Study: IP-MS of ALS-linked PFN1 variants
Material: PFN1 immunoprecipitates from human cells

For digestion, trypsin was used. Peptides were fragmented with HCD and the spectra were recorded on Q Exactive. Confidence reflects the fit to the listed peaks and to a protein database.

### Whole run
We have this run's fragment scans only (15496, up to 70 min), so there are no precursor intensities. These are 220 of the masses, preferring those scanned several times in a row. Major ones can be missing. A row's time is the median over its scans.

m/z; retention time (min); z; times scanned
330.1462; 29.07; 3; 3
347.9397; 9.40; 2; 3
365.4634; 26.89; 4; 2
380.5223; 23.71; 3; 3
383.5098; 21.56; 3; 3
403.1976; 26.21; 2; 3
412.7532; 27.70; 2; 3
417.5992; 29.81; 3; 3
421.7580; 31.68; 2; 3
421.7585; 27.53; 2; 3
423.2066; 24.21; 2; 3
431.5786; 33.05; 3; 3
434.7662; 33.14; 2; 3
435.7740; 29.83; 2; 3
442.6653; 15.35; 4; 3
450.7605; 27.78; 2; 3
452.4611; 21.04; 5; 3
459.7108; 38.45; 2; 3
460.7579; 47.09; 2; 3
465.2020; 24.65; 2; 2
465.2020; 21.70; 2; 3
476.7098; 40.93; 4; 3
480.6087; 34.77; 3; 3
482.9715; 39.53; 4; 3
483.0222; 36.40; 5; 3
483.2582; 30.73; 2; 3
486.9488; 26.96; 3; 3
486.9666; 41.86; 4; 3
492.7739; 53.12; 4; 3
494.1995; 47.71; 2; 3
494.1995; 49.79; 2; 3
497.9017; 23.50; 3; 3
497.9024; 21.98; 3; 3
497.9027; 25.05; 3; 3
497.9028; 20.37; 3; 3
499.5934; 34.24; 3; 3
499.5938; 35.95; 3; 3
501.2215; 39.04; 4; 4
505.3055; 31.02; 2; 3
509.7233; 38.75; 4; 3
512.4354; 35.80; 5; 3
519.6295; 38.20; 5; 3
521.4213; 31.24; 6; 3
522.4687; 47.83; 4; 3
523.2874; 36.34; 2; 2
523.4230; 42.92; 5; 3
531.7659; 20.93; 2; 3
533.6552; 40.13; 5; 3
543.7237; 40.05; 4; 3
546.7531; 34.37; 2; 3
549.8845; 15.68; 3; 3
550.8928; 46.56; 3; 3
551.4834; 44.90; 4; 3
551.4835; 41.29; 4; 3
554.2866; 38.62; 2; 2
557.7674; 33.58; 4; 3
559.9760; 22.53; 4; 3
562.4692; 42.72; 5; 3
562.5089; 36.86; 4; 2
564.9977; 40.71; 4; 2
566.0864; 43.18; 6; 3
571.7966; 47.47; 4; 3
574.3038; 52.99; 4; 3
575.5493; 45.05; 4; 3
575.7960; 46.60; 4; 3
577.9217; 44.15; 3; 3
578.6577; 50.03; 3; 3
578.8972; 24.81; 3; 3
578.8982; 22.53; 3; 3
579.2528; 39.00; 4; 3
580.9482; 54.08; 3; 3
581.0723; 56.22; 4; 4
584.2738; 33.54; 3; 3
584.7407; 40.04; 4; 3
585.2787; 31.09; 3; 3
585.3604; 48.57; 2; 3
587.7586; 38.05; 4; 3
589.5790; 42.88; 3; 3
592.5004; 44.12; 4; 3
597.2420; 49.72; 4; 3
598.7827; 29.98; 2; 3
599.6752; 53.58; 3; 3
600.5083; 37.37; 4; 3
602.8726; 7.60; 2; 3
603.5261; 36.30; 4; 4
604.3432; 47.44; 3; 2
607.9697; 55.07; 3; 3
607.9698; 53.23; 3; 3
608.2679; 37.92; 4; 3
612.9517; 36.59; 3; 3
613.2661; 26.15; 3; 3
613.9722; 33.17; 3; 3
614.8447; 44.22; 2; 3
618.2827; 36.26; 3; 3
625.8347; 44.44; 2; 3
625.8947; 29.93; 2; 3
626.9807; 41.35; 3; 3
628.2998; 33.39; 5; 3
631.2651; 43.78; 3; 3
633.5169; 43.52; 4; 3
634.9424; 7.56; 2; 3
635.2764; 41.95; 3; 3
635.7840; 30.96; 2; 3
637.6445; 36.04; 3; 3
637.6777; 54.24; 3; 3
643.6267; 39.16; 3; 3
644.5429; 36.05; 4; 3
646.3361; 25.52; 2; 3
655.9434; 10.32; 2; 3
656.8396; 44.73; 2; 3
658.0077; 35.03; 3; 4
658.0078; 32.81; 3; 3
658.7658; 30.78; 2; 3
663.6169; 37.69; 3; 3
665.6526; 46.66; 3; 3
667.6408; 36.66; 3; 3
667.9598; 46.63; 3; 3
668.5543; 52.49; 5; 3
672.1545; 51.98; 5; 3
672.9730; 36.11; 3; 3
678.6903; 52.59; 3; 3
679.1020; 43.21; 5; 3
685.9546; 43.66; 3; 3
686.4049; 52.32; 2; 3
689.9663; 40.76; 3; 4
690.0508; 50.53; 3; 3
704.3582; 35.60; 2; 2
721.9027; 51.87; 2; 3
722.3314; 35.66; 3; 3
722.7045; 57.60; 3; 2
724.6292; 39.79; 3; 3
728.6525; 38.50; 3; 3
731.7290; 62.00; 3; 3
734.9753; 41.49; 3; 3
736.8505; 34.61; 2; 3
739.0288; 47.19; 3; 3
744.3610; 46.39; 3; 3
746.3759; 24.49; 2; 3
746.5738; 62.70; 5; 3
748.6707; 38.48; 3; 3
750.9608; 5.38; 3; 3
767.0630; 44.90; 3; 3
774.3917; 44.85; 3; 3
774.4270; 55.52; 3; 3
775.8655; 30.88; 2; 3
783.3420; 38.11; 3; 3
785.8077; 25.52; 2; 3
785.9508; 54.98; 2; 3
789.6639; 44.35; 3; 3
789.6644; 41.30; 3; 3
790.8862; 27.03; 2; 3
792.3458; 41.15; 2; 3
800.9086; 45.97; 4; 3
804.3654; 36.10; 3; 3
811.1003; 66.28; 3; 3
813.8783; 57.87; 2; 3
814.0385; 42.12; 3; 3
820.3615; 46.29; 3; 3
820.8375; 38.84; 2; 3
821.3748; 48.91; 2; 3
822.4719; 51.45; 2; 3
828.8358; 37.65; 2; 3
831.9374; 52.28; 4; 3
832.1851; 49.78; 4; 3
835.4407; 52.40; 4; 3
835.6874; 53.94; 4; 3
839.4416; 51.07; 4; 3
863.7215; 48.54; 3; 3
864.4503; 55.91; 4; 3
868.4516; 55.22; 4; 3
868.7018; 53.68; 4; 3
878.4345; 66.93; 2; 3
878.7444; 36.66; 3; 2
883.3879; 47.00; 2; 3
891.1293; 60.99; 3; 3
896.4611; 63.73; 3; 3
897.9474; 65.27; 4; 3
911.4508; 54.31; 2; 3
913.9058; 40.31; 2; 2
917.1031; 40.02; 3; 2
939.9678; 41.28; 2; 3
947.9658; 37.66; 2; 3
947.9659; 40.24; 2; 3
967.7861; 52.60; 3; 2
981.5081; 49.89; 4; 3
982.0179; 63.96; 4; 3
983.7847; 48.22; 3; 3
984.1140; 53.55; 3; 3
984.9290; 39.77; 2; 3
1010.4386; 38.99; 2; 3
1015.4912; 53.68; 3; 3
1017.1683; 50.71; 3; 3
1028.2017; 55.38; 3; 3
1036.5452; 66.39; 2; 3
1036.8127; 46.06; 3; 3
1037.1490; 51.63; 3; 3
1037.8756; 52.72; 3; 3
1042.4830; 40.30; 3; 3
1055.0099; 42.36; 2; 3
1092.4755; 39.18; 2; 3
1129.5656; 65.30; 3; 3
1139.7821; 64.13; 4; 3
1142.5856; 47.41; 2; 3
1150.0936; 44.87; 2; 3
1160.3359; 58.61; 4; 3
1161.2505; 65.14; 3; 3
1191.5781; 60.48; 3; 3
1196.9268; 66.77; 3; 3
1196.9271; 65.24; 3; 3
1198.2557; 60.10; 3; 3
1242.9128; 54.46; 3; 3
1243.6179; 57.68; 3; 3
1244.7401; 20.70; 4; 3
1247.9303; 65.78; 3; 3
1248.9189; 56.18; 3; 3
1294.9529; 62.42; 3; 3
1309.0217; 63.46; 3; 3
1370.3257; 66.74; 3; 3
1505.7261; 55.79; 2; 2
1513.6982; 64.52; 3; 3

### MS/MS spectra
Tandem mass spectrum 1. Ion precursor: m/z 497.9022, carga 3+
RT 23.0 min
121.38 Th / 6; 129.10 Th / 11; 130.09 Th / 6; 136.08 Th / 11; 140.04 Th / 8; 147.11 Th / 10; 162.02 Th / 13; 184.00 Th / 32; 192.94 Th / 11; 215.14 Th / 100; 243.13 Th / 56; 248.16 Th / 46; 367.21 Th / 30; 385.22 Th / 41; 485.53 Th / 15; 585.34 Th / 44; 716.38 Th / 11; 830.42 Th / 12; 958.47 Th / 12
Peaks accounted for: 147.11 y(1), 248.16 y(2), 385.22 y(3), 585.34 y(5), 716.38 y(6), 830.42 y(7), 958.47 y(8), 243.13 b(2), 129.10 y(1)-H2O, 130.09 y(1)-NH3, 367.21 y(3)-H2O, 215.14 a(2)
Top hit: LESGM[Oxidation]QNMSIHTK 0.99
Source protein: Keratin, type II cytoskeletal 8 (KRT8, P05787) (or a close relative)

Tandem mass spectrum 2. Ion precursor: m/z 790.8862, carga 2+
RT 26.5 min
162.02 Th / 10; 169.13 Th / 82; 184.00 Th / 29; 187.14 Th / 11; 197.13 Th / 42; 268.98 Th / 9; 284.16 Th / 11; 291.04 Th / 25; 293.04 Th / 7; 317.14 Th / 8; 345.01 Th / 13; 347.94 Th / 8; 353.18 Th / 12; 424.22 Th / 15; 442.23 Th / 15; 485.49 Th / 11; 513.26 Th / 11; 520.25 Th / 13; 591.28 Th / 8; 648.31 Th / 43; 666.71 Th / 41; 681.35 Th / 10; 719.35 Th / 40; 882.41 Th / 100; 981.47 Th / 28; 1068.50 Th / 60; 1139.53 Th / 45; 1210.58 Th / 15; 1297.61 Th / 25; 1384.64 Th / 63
Peaks accounted for: 520.25 y(6), 591.28 y(7), 648.31 y(8), 719.35 y(9), 882.41 y(10), 981.47 y(11), 1068.50 y(12), 1139.53 y(13), 1210.58 y(14), 1297.61 y(15), 1384.64 y(16), 197.13 b(2), 284.16 b(3), 442.23 b(5), 513.26 b(6), 353.18 b(4)-H2O, 424.22 b(5)-H2O, 681.35 b(8)-H2O, 169.13 a(2), 317.14 int SSAA
Top hit: PVSSAASVYAGAGGSGSR 0.99
Source protein: Keratin, type I cytoskeletal 18 (KRT18, P05783) (or a close relative)

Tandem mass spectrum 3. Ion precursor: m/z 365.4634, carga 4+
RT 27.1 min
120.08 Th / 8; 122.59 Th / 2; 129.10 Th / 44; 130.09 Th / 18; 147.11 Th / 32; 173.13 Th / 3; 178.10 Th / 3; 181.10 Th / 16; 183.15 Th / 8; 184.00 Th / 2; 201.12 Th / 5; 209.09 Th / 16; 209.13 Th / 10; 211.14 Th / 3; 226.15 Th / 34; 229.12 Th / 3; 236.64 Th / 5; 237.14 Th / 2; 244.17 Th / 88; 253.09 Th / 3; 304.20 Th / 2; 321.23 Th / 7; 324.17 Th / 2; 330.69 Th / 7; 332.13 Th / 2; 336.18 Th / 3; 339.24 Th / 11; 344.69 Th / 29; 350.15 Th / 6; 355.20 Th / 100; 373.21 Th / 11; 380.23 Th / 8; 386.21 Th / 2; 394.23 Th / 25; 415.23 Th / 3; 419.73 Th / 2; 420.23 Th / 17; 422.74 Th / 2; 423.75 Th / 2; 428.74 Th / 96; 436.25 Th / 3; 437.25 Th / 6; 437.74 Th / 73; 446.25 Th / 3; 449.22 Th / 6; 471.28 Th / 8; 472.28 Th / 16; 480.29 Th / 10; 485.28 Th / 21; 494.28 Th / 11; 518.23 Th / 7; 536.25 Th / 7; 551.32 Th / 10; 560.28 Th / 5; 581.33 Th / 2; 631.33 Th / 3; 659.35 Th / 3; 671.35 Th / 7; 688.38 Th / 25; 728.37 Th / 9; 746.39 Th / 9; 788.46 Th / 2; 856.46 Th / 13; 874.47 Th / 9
Peaks accounted for: 147.11 y(1), 244.17 y(2), 122.59 y(2) 2+, 373.21 y(3), 472.28 y(4), 236.64 y(4) 2+, 226.15 b(2), 339.24 b(3), 551.32 b(5), 688.38 b(6), 344.69 b(6) 2+, 394.23 b(7) 2+, 874.47 b(8), 437.74 b(8) 2+, 494.28 b(9) 2+, 129.10 y(1)-H2O, 130.09 y(1)-NH3, 355.20 y(3)-H2O, 178.10 y(3)-H2O 2+, 446.25 y(8)-NH3 2+, 209.13 b(2)-NH3, 321.23 b(3)-H2O, 671.35 b(6)-NH3, 336.18 b(6)-NH3 2+, 856.46 b(8)-H2O, 428.74 b(8)-H2O 2+, 485.28 b(9)-H2O 2+, 173.13 int SI-CO, 183.15 int PL-CO, 201.12 int SI, 211.14 int PL, 229.12 int VE, 237.14 int HV, 253.09 int DH, 324.17 int HVS, 350.15 int PDH, 437.25 int HVSI, 449.22 int PDHV, 536.25 int PDHVS, 560.28 int PLPDH, 659.35 int PLPDHV
Top hit: KPLPDHVSIVEPK 0.99
Source protein: Small ribosomal subunit protein uS3 (RPS3, P23396)

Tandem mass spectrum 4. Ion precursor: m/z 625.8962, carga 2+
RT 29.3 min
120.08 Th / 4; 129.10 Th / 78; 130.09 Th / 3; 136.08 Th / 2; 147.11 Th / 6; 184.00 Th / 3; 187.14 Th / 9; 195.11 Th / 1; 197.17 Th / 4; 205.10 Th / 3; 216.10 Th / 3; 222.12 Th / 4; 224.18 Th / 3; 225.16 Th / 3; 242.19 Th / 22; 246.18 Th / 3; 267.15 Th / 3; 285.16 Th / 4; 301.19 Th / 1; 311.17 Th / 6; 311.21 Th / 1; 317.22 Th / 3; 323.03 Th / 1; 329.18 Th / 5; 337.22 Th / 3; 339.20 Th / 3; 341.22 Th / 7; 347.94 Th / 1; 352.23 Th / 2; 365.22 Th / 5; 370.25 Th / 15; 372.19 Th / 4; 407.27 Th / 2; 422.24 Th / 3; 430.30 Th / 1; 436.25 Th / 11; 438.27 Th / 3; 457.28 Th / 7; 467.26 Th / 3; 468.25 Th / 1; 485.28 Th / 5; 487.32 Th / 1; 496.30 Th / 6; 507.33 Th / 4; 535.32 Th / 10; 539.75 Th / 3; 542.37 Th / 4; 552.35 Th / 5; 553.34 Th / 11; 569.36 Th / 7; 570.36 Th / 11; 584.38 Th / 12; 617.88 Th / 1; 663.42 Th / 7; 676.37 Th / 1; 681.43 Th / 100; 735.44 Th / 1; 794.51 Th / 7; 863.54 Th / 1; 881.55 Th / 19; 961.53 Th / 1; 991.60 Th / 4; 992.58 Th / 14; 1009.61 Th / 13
Peaks accounted for: 147.11 y(1), 246.18 y(2), 317.22 y(3), 430.30 y(4), 487.32 y(5), 584.38 y(6), 681.43 y(7), 341.22 y(7) 2+, 794.51 y(8), 881.55 y(9), 1009.61 y(10), 569.36 y(11) 2+, 242.19 b(2), 370.25 b(3), 457.28 b(4), 570.36 b(5), 129.10 y(1)-H2O, 130.09 y(1)-NH3, 863.54 y(9)-H2O, 991.60 y(10)-H2O, 992.58 y(10)-NH3, 496.30 y(10)-H2O 2+, 224.18 b(2)-H2O, 225.16 b(2)-NH3, 352.23 b(3)-H2O, 552.35 b(5)-H2O, 553.34 b(5)-NH3, 542.37 a(5), 195.11 int PP, 216.10 int QS, 311.17 int QSL-H2O, 329.18 int QSL, 339.20 int PGLA, 365.22 int LPPG, 436.25 int PPGLA, 438.27 int PGLAV, 535.32 int PPGLAV
Top hit: LKQSLPPGLAVK 0.99
Source protein: Large ribosomal subunit protein eL38 (RPL38, P63173)

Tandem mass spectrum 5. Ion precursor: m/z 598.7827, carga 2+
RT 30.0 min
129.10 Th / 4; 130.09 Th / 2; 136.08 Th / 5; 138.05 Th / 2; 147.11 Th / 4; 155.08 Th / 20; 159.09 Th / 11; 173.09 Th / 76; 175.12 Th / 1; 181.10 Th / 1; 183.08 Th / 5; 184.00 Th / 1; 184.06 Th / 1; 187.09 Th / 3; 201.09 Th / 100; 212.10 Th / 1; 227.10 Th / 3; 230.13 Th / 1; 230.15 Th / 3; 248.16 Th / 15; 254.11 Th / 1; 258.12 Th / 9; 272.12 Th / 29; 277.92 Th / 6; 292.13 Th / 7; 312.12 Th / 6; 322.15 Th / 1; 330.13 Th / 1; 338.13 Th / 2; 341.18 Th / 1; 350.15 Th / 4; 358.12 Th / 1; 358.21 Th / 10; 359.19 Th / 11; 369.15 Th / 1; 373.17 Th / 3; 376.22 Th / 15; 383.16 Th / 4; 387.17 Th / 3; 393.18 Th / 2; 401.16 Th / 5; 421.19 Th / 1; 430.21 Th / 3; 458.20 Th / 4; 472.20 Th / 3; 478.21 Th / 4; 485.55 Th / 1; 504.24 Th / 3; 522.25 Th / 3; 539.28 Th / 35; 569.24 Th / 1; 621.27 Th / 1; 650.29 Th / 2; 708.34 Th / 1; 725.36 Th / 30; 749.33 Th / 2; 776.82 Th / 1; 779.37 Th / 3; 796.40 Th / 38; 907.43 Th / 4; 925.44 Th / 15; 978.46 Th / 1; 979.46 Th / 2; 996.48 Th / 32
Peaks accounted for: 147.11 y(1), 248.16 y(2), 376.22 y(3), 539.28 y(4), 725.36 y(5), 796.40 y(6), 925.44 y(7), 996.48 y(8), 201.09 b(2), 272.12 b(3), 401.16 b(4), 472.20 b(5), 129.10 y(1)-H2O, 130.09 y(1)-NH3, 230.15 y(2)-H2O, 358.21 y(3)-H2O, 359.19 y(3)-NH3, 522.25 y(4)-NH3, 779.37 y(6)-NH3, 907.43 y(7)-H2O, 978.46 y(8)-H2O, 183.08 b(2)-H2O, 254.11 b(3)-H2O, 383.16 b(4)-H2O, 173.09 a(2), 373.17 a(4), 230.13 int AW-CO, 258.12 int AW, 292.13 int YQ, 312.12 int EAE-H2O, 322.15 int WY-CO, 330.13 int EAE, 350.15 int WY, 369.15 int EAW-H2O, 387.17 int EAW, 393.18 int YQT, 421.19 int AWY, 458.20 int AEAW, 478.21 int WYQ, 136.08 immonium Y, 159.09 immonium W
Top hit: AEAEAWYQTK 0.99
Source protein: Keratin, type II cytoskeletal 7 (KRT7, P08729) (or a close relative)

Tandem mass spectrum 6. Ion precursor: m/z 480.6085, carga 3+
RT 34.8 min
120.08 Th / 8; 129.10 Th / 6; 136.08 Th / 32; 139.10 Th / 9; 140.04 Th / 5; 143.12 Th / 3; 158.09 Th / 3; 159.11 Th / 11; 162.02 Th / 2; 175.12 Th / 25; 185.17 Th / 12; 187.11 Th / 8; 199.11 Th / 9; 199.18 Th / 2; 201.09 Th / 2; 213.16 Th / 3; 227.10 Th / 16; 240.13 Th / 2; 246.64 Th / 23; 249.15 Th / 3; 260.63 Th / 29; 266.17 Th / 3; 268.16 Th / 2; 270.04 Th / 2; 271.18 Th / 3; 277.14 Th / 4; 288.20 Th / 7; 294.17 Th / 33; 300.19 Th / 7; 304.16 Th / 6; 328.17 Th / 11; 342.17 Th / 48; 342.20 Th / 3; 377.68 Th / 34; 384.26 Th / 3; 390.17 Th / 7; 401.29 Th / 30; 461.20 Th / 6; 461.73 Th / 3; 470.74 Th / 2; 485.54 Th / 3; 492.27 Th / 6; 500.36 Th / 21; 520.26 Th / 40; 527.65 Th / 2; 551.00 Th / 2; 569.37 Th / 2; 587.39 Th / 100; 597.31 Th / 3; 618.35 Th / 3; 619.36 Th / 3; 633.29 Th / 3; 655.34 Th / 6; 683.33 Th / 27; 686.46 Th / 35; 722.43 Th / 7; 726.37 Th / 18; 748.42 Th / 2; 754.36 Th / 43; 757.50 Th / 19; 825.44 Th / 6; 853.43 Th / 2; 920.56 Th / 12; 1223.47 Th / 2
Peaks accounted for: 175.12 y(1), 288.20 y(2), 401.29 y(3), 500.36 y(4), 587.39 y(5), 686.46 y(6), 757.50 y(7), 920.56 y(8), 294.17 b(2), 520.26 b(4), 260.63 b(4) 2+, 683.33 b(5), 342.17 b(5) 2+, 754.36 b(6), 377.68 b(6) 2+, 853.43 b(7), 470.74 b(8) 2+, 158.09 y(1)-NH3, 271.18 y(2)-NH3, 384.26 y(3)-NH3, 569.37 y(5)-H2O, 277.14 b(2)-NH3, 187.11 b(3)-H2O 2+, 461.73 b(8)-H2O 2+, 266.17 a(2), 492.27 a(4), 655.34 a(5), 726.37 a(6), 825.44 a(7), 185.17 int VL-CO, 199.11 int PE-CO, 213.16 int VL, 227.10 int PE, 300.19 int SVL, 390.17 int PEY, 461.20 int PEYA, 136.08 immonium Y
Top hit: RHPEYAVSVLLR 0.99
Source protein: Albumin (ALB, P02769, Bos taurus), a common contaminant

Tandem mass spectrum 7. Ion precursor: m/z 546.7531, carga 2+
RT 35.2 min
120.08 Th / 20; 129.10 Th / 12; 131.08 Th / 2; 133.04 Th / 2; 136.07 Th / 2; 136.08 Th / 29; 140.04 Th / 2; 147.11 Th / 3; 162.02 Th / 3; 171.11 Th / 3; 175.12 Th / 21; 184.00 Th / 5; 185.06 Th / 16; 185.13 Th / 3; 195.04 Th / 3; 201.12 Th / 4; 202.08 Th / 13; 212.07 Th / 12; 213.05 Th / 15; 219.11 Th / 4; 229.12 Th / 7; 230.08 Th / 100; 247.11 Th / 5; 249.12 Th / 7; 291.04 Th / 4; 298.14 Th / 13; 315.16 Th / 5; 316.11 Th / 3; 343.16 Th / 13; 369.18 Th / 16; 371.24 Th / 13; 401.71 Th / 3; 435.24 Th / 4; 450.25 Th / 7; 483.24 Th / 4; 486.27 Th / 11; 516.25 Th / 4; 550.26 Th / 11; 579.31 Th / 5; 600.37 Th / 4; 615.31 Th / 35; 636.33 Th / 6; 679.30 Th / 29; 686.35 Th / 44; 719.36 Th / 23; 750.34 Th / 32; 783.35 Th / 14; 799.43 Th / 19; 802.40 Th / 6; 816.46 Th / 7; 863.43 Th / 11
Peaks accounted for: 175.12 y(1), 435.24 y(3), 550.26 y(4), 679.30 y(5), 750.34 y(6), 863.43 y(7), 230.08 b(2), 343.16 b(3), 371.24 y(3)-CH4SO, 486.27 y(4)-CH4SO, 615.31 y(5)-CH4SO, 686.35 y(6)-CH4SO, 799.43 y(7)-CH4SO, 212.07 b(2)-H2O, 213.05 b(2)-NH3, 202.08 a(2), 315.16 a(3), 185.13 int LA, 201.12 int DI-CO, 229.12 int DI, 316.11 int AED
Top hit: DNLAEDIM[Oxidation]R 0.99
Source protein: Vimentin (VIM, P08670)

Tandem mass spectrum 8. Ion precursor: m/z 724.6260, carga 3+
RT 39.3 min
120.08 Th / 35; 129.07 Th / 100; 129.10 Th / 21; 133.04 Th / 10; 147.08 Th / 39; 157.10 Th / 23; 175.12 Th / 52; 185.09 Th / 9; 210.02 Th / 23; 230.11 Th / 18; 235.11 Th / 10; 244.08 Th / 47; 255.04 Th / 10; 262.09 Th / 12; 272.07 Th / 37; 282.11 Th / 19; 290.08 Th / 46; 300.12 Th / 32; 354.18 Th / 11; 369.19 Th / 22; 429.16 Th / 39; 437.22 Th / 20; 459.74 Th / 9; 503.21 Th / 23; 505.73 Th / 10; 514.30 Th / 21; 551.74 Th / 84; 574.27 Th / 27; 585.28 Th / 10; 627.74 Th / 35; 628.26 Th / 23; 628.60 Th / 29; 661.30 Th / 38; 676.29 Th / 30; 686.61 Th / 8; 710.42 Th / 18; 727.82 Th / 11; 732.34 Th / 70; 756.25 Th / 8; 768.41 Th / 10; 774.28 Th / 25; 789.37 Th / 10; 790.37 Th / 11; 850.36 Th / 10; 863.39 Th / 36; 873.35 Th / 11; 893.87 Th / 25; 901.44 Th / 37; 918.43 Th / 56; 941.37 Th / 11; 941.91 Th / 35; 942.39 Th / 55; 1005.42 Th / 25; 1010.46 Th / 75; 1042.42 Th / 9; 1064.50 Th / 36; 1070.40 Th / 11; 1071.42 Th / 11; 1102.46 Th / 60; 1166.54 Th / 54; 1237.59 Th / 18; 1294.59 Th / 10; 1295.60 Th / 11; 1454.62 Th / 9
Peaks accounted for: 175.12 y(1), 437.22 y(3), 574.27 y(4), 661.30 y(5), 732.34 y(6), 863.39 y(7), 1010.46 y(8), 505.73 y(8) 2+, 1166.54 y(10), 1237.59 y(11), 1294.59 y(12), 1454.62 y(13), 727.82 y(13) 2+, 941.91 y(17) 2+, 290.08 b(2), 272.07 b(2)-H2O, 262.09 a(2), 282.11 int PSD-H2O, 300.12 int PSD, 429.16 int PSDE, 120.08 immonium F, 133.04 immonium C(cam), 1295.60 y(12) isotope
Top hit: EC[Carbamidomethyl]PSDEC[Carbamidomethyl]GAGVFMASHFDR 0.99
Source protein: Ubiquitin-ribosomal protein eS31 fusion protein (RPS27A, P62979)

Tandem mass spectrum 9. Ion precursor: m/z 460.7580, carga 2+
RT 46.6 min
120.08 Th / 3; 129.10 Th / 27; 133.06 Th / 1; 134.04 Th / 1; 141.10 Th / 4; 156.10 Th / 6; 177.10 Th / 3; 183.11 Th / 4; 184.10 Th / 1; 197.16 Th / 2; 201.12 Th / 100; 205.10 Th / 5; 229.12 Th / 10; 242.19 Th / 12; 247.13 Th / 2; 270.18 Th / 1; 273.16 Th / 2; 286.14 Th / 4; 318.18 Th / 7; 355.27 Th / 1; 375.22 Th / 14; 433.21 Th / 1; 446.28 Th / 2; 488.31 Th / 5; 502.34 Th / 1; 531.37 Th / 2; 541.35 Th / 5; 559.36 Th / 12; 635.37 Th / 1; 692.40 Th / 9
Peaks accounted for: 134.04 y(1), 247.13 y(2), 375.22 y(3), 488.31 y(4), 635.37 y(5), 692.40 y(6), 229.12 b(2), 286.14 b(3), 433.21 b(4), 201.12 a(2), 177.10 int GF-CO, 205.10 int GF, 242.19 int IK, 318.18 int IGF, 355.27 int IKL, 446.28 int GFIK, 502.34 int FIKL, 120.08 immonium F
Top hit: DIGFIKLD 0.99
Source protein: Small ribosomal subunit protein uS14 (RPS29, P62273)

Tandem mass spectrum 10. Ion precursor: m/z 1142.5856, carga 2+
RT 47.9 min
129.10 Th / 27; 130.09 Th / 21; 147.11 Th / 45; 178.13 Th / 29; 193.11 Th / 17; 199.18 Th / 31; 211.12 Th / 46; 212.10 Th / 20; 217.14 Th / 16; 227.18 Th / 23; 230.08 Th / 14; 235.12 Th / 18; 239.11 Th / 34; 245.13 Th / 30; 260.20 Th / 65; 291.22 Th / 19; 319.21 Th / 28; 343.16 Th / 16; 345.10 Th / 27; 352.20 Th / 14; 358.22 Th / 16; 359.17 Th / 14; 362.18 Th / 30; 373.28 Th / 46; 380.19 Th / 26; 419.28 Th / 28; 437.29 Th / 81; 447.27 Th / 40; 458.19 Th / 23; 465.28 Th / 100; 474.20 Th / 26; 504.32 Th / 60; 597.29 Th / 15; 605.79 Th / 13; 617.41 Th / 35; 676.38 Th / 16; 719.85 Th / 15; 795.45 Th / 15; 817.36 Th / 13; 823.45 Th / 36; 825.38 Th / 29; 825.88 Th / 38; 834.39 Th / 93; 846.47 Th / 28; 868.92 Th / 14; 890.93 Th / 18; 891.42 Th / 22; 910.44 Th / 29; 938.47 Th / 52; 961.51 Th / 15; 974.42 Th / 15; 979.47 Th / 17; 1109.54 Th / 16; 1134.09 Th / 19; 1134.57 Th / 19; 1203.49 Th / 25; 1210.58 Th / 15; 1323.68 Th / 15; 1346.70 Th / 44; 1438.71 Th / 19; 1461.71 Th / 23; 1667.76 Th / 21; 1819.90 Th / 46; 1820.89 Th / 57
Peaks accounted for: 147.11 y(1), 260.20 y(2), 373.28 y(3), 504.32 y(4), 617.41 y(5), 846.47 y(7), 961.51 y(8), 1346.70 y(12), 1461.71 y(13), 1819.90 y(16), 910.44 y(16) 2+, 227.18 b(2), 465.28 b(4), 676.38 b(6), 823.45 b(7), 938.47 b(8), 1109.54 b(10), 1210.58 b(11), 605.79 b(11) 2+, 1323.68 b(12), 1438.71 b(13), 719.85 b(13) 2+, 1667.76 b(15), 834.39 b(15) 2+, 890.93 b(16) 2+, 129.10 y(1)-H2O, 130.09 y(1)-NH3, 447.27 b(4)-H2O, 597.29 b(11)-NH3 2+, 825.38 b(15)-H2O 2+, 825.88 b(15)-NH3 2+, 199.18 a(2), 437.29 a(4), 795.45 a(7), 1134.09 precursor-NH3 2+, 211.12 int TH-CO, 212.10 int PN, 217.14 int IM-CO, 230.08 int DN, 235.12 int HP, 239.11 int TH, 245.13 int IM, 343.16 int LDN, 345.10 int DND, 352.20 int ITH, 358.22 int IML, 359.17 int PNF, 458.19 int LDND, 474.20 int PNFN[Deamidated], 1820.89 y(16) isotope
Top hit: IITHPNFN[Deamidated]GNTLDNDIMLIK 0.99
Source protein: Trypsin (P00761, Sus scrofa), a common contaminant

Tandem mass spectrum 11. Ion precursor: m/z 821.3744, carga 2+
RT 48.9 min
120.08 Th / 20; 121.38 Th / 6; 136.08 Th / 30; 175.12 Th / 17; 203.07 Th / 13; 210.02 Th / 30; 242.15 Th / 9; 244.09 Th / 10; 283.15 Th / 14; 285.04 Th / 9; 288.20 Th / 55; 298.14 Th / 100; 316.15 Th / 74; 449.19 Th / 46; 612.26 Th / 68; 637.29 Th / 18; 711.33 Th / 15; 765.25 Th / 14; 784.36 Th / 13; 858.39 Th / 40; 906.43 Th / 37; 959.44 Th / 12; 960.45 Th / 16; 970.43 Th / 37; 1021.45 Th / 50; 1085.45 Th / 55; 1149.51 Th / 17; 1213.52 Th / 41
Peaks accounted for: 175.12 y(1), 288.20 y(2), 637.29 y(5), 784.36 y(6), 970.43 y(8), 1085.45 y(9), 1213.52 y(10), 203.07 b(2), 316.15 b(3), 858.39 b(8), 906.43 y(8)-CH4SO, 1149.51 y(10)-CH4SO, 298.14 b(3)-H2O, 711.33 b(7)-H2O, 242.15 int LQ, 244.09 int QD, 120.08 immonium F
Top hit: DSLLQDGEFSM[Oxidation]DLR 0.99
Source protein: Profilin-1 (PFN1, P07737)

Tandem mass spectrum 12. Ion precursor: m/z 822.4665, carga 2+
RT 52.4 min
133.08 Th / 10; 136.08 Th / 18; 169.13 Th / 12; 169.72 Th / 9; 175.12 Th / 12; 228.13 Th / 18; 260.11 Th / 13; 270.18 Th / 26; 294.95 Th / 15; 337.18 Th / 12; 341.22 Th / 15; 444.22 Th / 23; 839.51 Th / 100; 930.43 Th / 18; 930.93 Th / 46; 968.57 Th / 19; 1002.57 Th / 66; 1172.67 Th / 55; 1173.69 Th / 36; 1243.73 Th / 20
Peaks accounted for: 175.12 y(1), 839.51 y(7), 1002.57 y(8), 1172.67 y(10), 1243.73 y(11), 270.18 b(3), 228.13 int NL, 260.11 int MAG, 341.22 int NLI, 136.08 immonium Y
Top hit: GVLMAGLYPNLIQVR 0.90
Source protein: ATP-dependent RNA helicase DHX30 (DHX30, Q7L2E3)

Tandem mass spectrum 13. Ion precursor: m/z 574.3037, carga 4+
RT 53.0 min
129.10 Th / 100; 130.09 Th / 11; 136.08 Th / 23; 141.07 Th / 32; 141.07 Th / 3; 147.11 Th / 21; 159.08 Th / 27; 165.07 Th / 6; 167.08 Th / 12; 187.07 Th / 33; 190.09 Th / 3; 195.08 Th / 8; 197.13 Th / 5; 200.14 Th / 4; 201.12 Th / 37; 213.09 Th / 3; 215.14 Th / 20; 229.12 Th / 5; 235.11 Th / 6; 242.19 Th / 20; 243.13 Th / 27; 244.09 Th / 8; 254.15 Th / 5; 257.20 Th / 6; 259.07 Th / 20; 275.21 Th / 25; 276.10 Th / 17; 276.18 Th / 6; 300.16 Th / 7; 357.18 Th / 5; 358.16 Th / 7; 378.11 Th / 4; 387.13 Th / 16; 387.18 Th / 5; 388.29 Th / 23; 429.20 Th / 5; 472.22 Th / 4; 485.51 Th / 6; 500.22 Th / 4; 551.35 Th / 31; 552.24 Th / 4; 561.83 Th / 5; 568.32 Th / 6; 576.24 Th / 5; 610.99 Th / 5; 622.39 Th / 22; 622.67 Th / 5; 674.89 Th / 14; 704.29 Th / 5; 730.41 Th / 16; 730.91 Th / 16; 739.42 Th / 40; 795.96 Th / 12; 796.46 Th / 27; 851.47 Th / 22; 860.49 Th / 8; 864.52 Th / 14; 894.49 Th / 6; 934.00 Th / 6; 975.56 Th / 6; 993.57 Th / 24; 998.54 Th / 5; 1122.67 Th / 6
Peaks accounted for: 147.11 y(1), 275.21 y(2), 388.29 y(3), 551.35 y(4), 276.18 y(4) 2+, 622.39 y(5), 864.52 y(7), 993.57 y(8), 674.89 y(11) 2+, 739.42 y(12) 2+, 795.96 y(13) 2+, 622.67 y(15) 3+, 187.07 b(2), 300.16 b(3), 429.20 b(4), 576.24 b(5), 704.29 b(6), 129.10 y(1)-H2O, 130.09 y(1)-NH3, 257.20 y(2)-H2O, 730.41 y(12)-H2O 2+, 730.91 y(12)-NH3 2+, 851.47 y(14)-NH3 2+, 159.08 a(2), 201.12 int DL-CO, 215.14 int LE-CO, 229.12 int DL, 235.11 int AY, 242.19 int LK, 243.13 int LE, 244.09 int EN, 276.10 int M[Oxidation]Q, 357.18 int IEN, 358.16 int DLE, 136.08 immonium Y
Top hit: ADLEM[Oxidation]QIENLKEELAYLKK 0.99
Source protein: Keratin, type I cytoskeletal 17 (KRT17, Q04695) (or a close relative), a common contaminant

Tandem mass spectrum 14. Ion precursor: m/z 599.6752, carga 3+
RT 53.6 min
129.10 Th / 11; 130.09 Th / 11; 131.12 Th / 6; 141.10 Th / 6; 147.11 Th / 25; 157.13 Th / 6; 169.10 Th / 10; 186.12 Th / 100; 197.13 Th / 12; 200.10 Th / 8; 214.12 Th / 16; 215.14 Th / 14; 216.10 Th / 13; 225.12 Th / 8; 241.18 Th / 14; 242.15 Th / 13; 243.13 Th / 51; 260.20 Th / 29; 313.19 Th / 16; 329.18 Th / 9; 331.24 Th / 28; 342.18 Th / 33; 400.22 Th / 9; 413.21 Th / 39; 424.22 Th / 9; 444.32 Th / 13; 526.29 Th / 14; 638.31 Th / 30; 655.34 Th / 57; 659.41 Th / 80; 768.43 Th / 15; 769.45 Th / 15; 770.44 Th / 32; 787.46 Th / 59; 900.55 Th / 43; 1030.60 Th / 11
Peaks accounted for: 147.11 y(1), 260.20 y(2), 331.24 y(3), 444.32 y(4), 659.41 y(6), 787.46 y(7), 900.55 y(8), 214.12 b(2), 342.18 b(3), 413.21 b(4), 526.29 b(5), 655.34 b(6), 768.43 b(7), 129.10 y(1)-H2O, 130.09 y(1)-NH3, 769.45 y(7)-H2O, 770.44 y(7)-NH3, 638.31 b(6)-NH3, 186.12 a(2), 200.10 int QA, 215.14 int LE-CO, 216.10 int QS, 225.12 int LE-H2O, 242.15 int LQ, 243.13 int LE, 313.19 int QAL, 329.18 int LQS, 400.22 int SQLA
Top hit: NVQALEIELQSQLALK 0.99
Source protein: Keratin, type I cytoskeletal 10 (KRT10, P13645) (or a close relative), a common contaminant

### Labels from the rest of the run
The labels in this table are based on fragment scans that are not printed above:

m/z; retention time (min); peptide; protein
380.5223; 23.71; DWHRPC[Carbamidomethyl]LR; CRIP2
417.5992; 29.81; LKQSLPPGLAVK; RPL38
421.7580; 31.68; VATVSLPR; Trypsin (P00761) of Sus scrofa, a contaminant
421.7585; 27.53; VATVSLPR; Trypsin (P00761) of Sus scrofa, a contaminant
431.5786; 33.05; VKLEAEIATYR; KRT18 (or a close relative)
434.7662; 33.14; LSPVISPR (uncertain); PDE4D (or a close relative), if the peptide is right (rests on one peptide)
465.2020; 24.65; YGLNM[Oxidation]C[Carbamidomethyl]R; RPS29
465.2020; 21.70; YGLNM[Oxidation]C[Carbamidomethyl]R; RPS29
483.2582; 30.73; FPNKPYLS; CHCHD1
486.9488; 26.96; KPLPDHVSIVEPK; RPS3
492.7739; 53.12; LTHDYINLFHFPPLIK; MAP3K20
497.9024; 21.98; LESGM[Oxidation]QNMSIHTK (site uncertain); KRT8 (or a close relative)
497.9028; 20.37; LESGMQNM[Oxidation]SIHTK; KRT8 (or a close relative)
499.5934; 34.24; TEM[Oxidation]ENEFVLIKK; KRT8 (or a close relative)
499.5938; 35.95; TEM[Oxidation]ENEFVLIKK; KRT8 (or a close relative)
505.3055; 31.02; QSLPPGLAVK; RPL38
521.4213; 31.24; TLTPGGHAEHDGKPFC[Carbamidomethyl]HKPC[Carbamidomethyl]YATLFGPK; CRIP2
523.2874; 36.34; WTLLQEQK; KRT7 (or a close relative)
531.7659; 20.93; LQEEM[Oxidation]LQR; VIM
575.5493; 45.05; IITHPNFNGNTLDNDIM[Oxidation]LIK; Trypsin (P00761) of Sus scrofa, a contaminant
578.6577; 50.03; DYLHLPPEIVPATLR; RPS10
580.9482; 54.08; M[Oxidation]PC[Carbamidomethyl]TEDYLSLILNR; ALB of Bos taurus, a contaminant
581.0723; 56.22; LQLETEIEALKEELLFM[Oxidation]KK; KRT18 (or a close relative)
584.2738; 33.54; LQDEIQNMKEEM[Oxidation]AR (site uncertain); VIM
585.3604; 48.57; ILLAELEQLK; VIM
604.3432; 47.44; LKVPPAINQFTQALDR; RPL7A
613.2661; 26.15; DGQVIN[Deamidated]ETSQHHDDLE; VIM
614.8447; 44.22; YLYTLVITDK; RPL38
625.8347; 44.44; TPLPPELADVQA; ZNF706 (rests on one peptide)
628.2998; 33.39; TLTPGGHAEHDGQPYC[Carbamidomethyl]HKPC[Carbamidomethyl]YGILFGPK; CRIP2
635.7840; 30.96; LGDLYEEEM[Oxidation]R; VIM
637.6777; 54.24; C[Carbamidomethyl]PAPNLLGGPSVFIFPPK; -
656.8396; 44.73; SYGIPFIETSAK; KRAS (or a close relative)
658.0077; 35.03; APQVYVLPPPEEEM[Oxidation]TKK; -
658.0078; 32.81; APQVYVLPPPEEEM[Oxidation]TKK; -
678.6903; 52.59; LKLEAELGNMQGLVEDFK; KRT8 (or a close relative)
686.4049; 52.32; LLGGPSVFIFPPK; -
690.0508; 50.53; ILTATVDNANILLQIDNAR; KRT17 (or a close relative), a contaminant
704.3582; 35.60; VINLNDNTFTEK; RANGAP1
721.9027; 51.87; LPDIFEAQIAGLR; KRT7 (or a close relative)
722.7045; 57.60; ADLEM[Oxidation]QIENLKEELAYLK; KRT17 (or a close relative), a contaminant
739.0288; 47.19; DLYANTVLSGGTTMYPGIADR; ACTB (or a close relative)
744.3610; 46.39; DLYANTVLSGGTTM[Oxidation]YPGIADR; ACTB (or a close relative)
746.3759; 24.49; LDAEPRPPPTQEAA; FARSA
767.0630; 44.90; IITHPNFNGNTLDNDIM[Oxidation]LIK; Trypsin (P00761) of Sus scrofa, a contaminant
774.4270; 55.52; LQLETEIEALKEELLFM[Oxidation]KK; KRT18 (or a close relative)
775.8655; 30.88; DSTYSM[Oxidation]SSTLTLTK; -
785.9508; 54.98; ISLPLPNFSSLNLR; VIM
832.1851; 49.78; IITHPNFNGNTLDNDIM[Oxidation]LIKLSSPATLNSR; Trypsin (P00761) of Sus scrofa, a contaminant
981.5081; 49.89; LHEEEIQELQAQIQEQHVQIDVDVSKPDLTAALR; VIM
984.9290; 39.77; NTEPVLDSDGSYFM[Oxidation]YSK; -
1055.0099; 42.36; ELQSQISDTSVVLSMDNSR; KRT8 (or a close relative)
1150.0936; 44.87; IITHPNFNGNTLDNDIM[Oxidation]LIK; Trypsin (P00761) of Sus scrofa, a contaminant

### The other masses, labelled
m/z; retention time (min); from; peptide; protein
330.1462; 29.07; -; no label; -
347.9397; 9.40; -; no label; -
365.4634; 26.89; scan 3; KPLPDHVSIVEPK; RPS3
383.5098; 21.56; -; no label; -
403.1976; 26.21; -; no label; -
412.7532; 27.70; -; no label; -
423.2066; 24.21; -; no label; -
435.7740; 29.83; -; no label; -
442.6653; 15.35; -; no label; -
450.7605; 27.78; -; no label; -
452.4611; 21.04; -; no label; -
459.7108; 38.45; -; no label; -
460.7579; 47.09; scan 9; DIGFIKLD; RPS29
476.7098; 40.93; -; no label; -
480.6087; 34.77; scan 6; RHPEYAVSVLLR; ALB of Bos taurus, a contaminant
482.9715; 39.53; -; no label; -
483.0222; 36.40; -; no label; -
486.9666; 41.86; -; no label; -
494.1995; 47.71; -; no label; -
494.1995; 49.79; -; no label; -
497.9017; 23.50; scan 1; LESGM[Oxidation]QNMSIHTK; KRT8 (or a close relative)
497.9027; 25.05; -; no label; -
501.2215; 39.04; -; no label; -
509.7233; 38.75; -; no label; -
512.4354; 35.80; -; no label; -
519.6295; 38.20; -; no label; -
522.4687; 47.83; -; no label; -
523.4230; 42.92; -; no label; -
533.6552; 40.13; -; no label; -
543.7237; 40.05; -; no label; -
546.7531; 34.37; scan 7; DNLAEDIM[Oxidation]R; VIM
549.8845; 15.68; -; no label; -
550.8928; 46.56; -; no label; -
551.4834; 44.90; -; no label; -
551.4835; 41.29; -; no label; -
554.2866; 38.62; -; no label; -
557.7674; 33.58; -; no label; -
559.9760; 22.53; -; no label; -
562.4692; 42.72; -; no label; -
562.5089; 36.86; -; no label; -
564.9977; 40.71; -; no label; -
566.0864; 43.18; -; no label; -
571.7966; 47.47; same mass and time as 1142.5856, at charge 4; IITHPNFN[Deamidated]GNTLDNDIMLIK; Trypsin (P00761) of Sus scrofa, a contaminant
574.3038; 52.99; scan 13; ADLEM[Oxidation]QIENLKEELAYLKK; KRT17 (or a close relative), a contaminant
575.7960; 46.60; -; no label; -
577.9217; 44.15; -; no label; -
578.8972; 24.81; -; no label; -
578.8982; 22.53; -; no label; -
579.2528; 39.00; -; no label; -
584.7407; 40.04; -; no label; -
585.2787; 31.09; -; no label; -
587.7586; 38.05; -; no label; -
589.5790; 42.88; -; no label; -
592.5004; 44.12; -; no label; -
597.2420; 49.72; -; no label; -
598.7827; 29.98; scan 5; AEAEAWYQTK; KRT7 (or a close relative)
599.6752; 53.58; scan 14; NVQALEIELQSQLALK; KRT10 (or a close relative), a contaminant
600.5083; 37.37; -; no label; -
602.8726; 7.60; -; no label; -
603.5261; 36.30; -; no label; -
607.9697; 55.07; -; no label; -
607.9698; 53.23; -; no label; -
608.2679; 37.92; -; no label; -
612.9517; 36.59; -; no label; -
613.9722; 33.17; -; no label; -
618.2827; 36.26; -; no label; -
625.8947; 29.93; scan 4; LKQSLPPGLAVK; RPL38
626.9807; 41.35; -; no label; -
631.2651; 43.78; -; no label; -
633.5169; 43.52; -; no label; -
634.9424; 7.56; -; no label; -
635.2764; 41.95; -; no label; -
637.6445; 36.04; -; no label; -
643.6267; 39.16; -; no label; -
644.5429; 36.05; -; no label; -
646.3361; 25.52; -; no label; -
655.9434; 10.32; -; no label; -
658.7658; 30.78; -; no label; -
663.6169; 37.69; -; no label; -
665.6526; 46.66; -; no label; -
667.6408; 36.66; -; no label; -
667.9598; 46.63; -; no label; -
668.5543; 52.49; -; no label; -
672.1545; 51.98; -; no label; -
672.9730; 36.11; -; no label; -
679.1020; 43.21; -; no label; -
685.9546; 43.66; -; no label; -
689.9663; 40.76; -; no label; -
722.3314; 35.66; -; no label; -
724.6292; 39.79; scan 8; EC[Carbamidomethyl]PSDEC[Carbamidomethyl]GAGVFMASHFDR; RPS27A
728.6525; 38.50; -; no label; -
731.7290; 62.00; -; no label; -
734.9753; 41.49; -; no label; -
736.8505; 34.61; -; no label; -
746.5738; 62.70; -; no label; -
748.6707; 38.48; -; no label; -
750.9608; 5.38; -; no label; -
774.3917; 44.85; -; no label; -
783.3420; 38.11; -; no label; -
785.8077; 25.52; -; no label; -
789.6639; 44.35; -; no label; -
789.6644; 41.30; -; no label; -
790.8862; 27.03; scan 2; PVSSAASVYAGAGGSGSR; KRT18 (or a close relative)
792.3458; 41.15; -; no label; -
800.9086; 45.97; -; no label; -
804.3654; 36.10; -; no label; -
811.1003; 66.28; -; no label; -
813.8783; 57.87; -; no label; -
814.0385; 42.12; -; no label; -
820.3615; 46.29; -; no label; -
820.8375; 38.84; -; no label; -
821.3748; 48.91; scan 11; DSLLQDGEFSM[Oxidation]DLR; PFN1
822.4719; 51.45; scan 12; GVLMAGLYPNLIQVR; DHX30
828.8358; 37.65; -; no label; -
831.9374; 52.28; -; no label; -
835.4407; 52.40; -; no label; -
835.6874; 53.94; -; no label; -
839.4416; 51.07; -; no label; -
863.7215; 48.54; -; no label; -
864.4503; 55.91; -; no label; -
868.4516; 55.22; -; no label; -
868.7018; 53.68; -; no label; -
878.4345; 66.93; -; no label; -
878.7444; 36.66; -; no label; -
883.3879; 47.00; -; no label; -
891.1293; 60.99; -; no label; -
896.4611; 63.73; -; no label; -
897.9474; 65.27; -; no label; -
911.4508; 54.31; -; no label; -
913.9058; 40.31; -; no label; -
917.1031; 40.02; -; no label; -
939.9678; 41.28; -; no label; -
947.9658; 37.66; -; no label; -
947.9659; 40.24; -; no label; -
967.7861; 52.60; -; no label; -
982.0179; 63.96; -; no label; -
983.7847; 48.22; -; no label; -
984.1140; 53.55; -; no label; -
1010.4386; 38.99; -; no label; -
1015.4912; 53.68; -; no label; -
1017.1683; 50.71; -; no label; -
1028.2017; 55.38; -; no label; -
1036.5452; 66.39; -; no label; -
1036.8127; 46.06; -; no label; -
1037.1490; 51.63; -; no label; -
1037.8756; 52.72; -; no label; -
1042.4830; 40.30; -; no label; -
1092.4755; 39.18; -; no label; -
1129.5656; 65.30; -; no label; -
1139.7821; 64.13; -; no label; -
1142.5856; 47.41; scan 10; IITHPNFN[Deamidated]GNTLDNDIMLIK; Trypsin (P00761) of Sus scrofa, a contaminant
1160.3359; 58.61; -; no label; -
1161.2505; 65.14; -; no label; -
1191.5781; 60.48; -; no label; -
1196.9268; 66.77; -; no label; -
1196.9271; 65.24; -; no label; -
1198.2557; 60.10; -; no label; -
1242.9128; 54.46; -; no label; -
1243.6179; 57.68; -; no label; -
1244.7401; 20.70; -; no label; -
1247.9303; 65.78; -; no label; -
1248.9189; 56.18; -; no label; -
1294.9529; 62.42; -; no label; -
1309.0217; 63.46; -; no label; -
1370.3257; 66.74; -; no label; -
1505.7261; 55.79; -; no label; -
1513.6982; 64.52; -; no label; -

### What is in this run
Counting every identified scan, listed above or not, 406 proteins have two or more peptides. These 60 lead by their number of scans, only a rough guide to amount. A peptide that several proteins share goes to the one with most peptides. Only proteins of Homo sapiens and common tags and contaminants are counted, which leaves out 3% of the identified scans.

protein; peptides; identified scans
Vimentin (VIM, P08670); 48; 167
Keratin, type II cytoskeletal 8 (KRT8, P05787); 38; 134
Keratin, type II cytoskeletal 1 (KRT1, P04264), a common contaminant; 31; 87
Trypsin (P00761, Sus scrofa), a common contaminant; 22; 79
Keratin, type I cytoskeletal 18 (KRT18, P05783); 27; 78
Actin, cytoplasmic 1 (ACTB, P60709); 19; 64
Keratin, type I cytoskeletal 9 (KRT9, P35527), a common contaminant; 26; 60
Protein transport protein Sec16A (SEC16A, O15027); 44; 58
Albumin (ALB, P02769, Bos taurus), a common contaminant; 34; 58
Keratin, type II cytoskeletal 7 (KRT7, P08729); 29; 49
Delta-1-pyrroline-5-carboxylate synthase (ALDH18A1, P54886); 28; 47
CCR4-NOT transcription complex subunit 1 (CNOT1, A5YKK6); 39; 44
Mitogen-activated protein kinase kinase kinase 20 (MAP3K20, Q9NYL2); 29; 42
Keratin, type I cytoskeletal 17 (KRT17, Q04695), a common contaminant; 25; 41
Keratin, type I cytoskeletal 10 (KRT10, P13645), a common contaminant; 26; 36
Myosin-9 (MYH9, P35579); 33; 35
Small ribosomal subunit protein uS3 (RPS3, P23396); 16; 35
Ribonucleoprotein PTB-binding 1 (RAVER1, Q8IY67); 22; 33
Profilin-1 (PFN1, P07737); 5; 32
OTU domain-containing protein 4 (OTUD4, Q01804); 24; 31
Cysteine-rich protein 2 (CRIP2, P52943); 11; 31
Heat shock cognate 71 kDa protein (HSPA8, P11142); 24; 30
Elongation factor 1-alpha 1 (EEF1A1, P68104) (or a close relative); 16; 29
Keratin, type II cytoskeletal 2 epidermal (KRT2, P35908), a common contaminant; 21; 28
Large ribosomal subunit protein eL38 (RPL38, P63173); 7; 28
Small ribosomal subunit protein uS14 (RPS29, P62273); 6; 26
Inosine-5'-monophosphate dehydrogenase 2 (IMPDH2, P12268); 17; 25
Transitional endoplasmic reticulum ATPase (VCP, P55072); 20; 24
Phenylalanine--tRNA ligase beta subunit (FARSB, Q9NSD9); 19; 24
Phenylalanine--tRNA ligase alpha subunit (FARSA, Q9Y285); 15; 23
Pyruvate kinase PKM (PKM, P14618); 19; 22
Annexin A2 (ANXA2, P07355); 19; 21
Cytoplasmic 60S subunit biogenesis factor ZNF622 (ZNF622, Q969S3); 13; 21
Small ribosomal subunit protein eS10 (RPS10, P46783); 7; 20
Keratin, type I cytoskeletal 19 (KRT19, P08727); 14; 19
CCR4-NOT transcription complex subunit 9 (CNOT9, Q92600); 12; 19
Heat shock protein HSP 90-beta (HSP90AB1, P08238); 16; 18
Tubulin alpha-1B chain (TUBA1B, P68363) (or a close relative); 11; 18
Small ribosomal subunit protein uS10 (RPS20, P60866); 9; 18
Glyceraldehyde-3-phosphate dehydrogenase (GAPDH, P04406); 12; 17
Cysteine and glycine-rich protein 1 (CSRP1, P21291); 10; 17
Protein SEC13 homolog (SEC13, P55735); 10; 16
Unconventional myosin-Ic (MYO1C, O00159); 14; 15
Large ribosomal subunit protein uL30 (RPL7, P18124); 13; 15
60 kDa heat shock protein, mitochondrial (HSPD1, P10809); 13; 15
RNA-binding protein NOB1 (NOB1, Q9ULX3); 12; 15
Cdc42 effector protein 1 (CDC42EP1, Q00587); 11; 15
Alpha-enolase (ENO1, P06733); 11; 15
Small ribosomal subunit protein eS7 (RPS7, P62081); 10; 15
Small ribosomal subunit protein eS19 (RPS19, P39019); 10; 15
Heterogeneous nuclear ribonucleoproteins A2/B1 (HNRNPA2B1, P22626); 10; 15
Neuroblast differentiation-associated protein AHNAK (AHNAK, Q09666); 14; 14
RNA-binding protein 6 (RBM6, P78332); 14; 14
Tubulin beta chain (TUBB, P07437); 13; 14
Endoplasmic reticulum chaperone BiP (HSPA5, P11021); 13; 14
X-ray repair cross-complementing protein 6 (XRCC6, P12956); 10; 14
Ras-related C3 botulinum toxin substrate 1 (RAC1, P63000); 7; 14
Probable ATP-dependent RNA helicase DDX5 (DDX5, P17844); 12; 13
Heterogeneous nuclear ribonucleoprotein Q (SYNCRIP, O60506); 11; 13
SERPINE1 mRNA-binding protein 1 (SERBP1, Q8NC51); 11; 13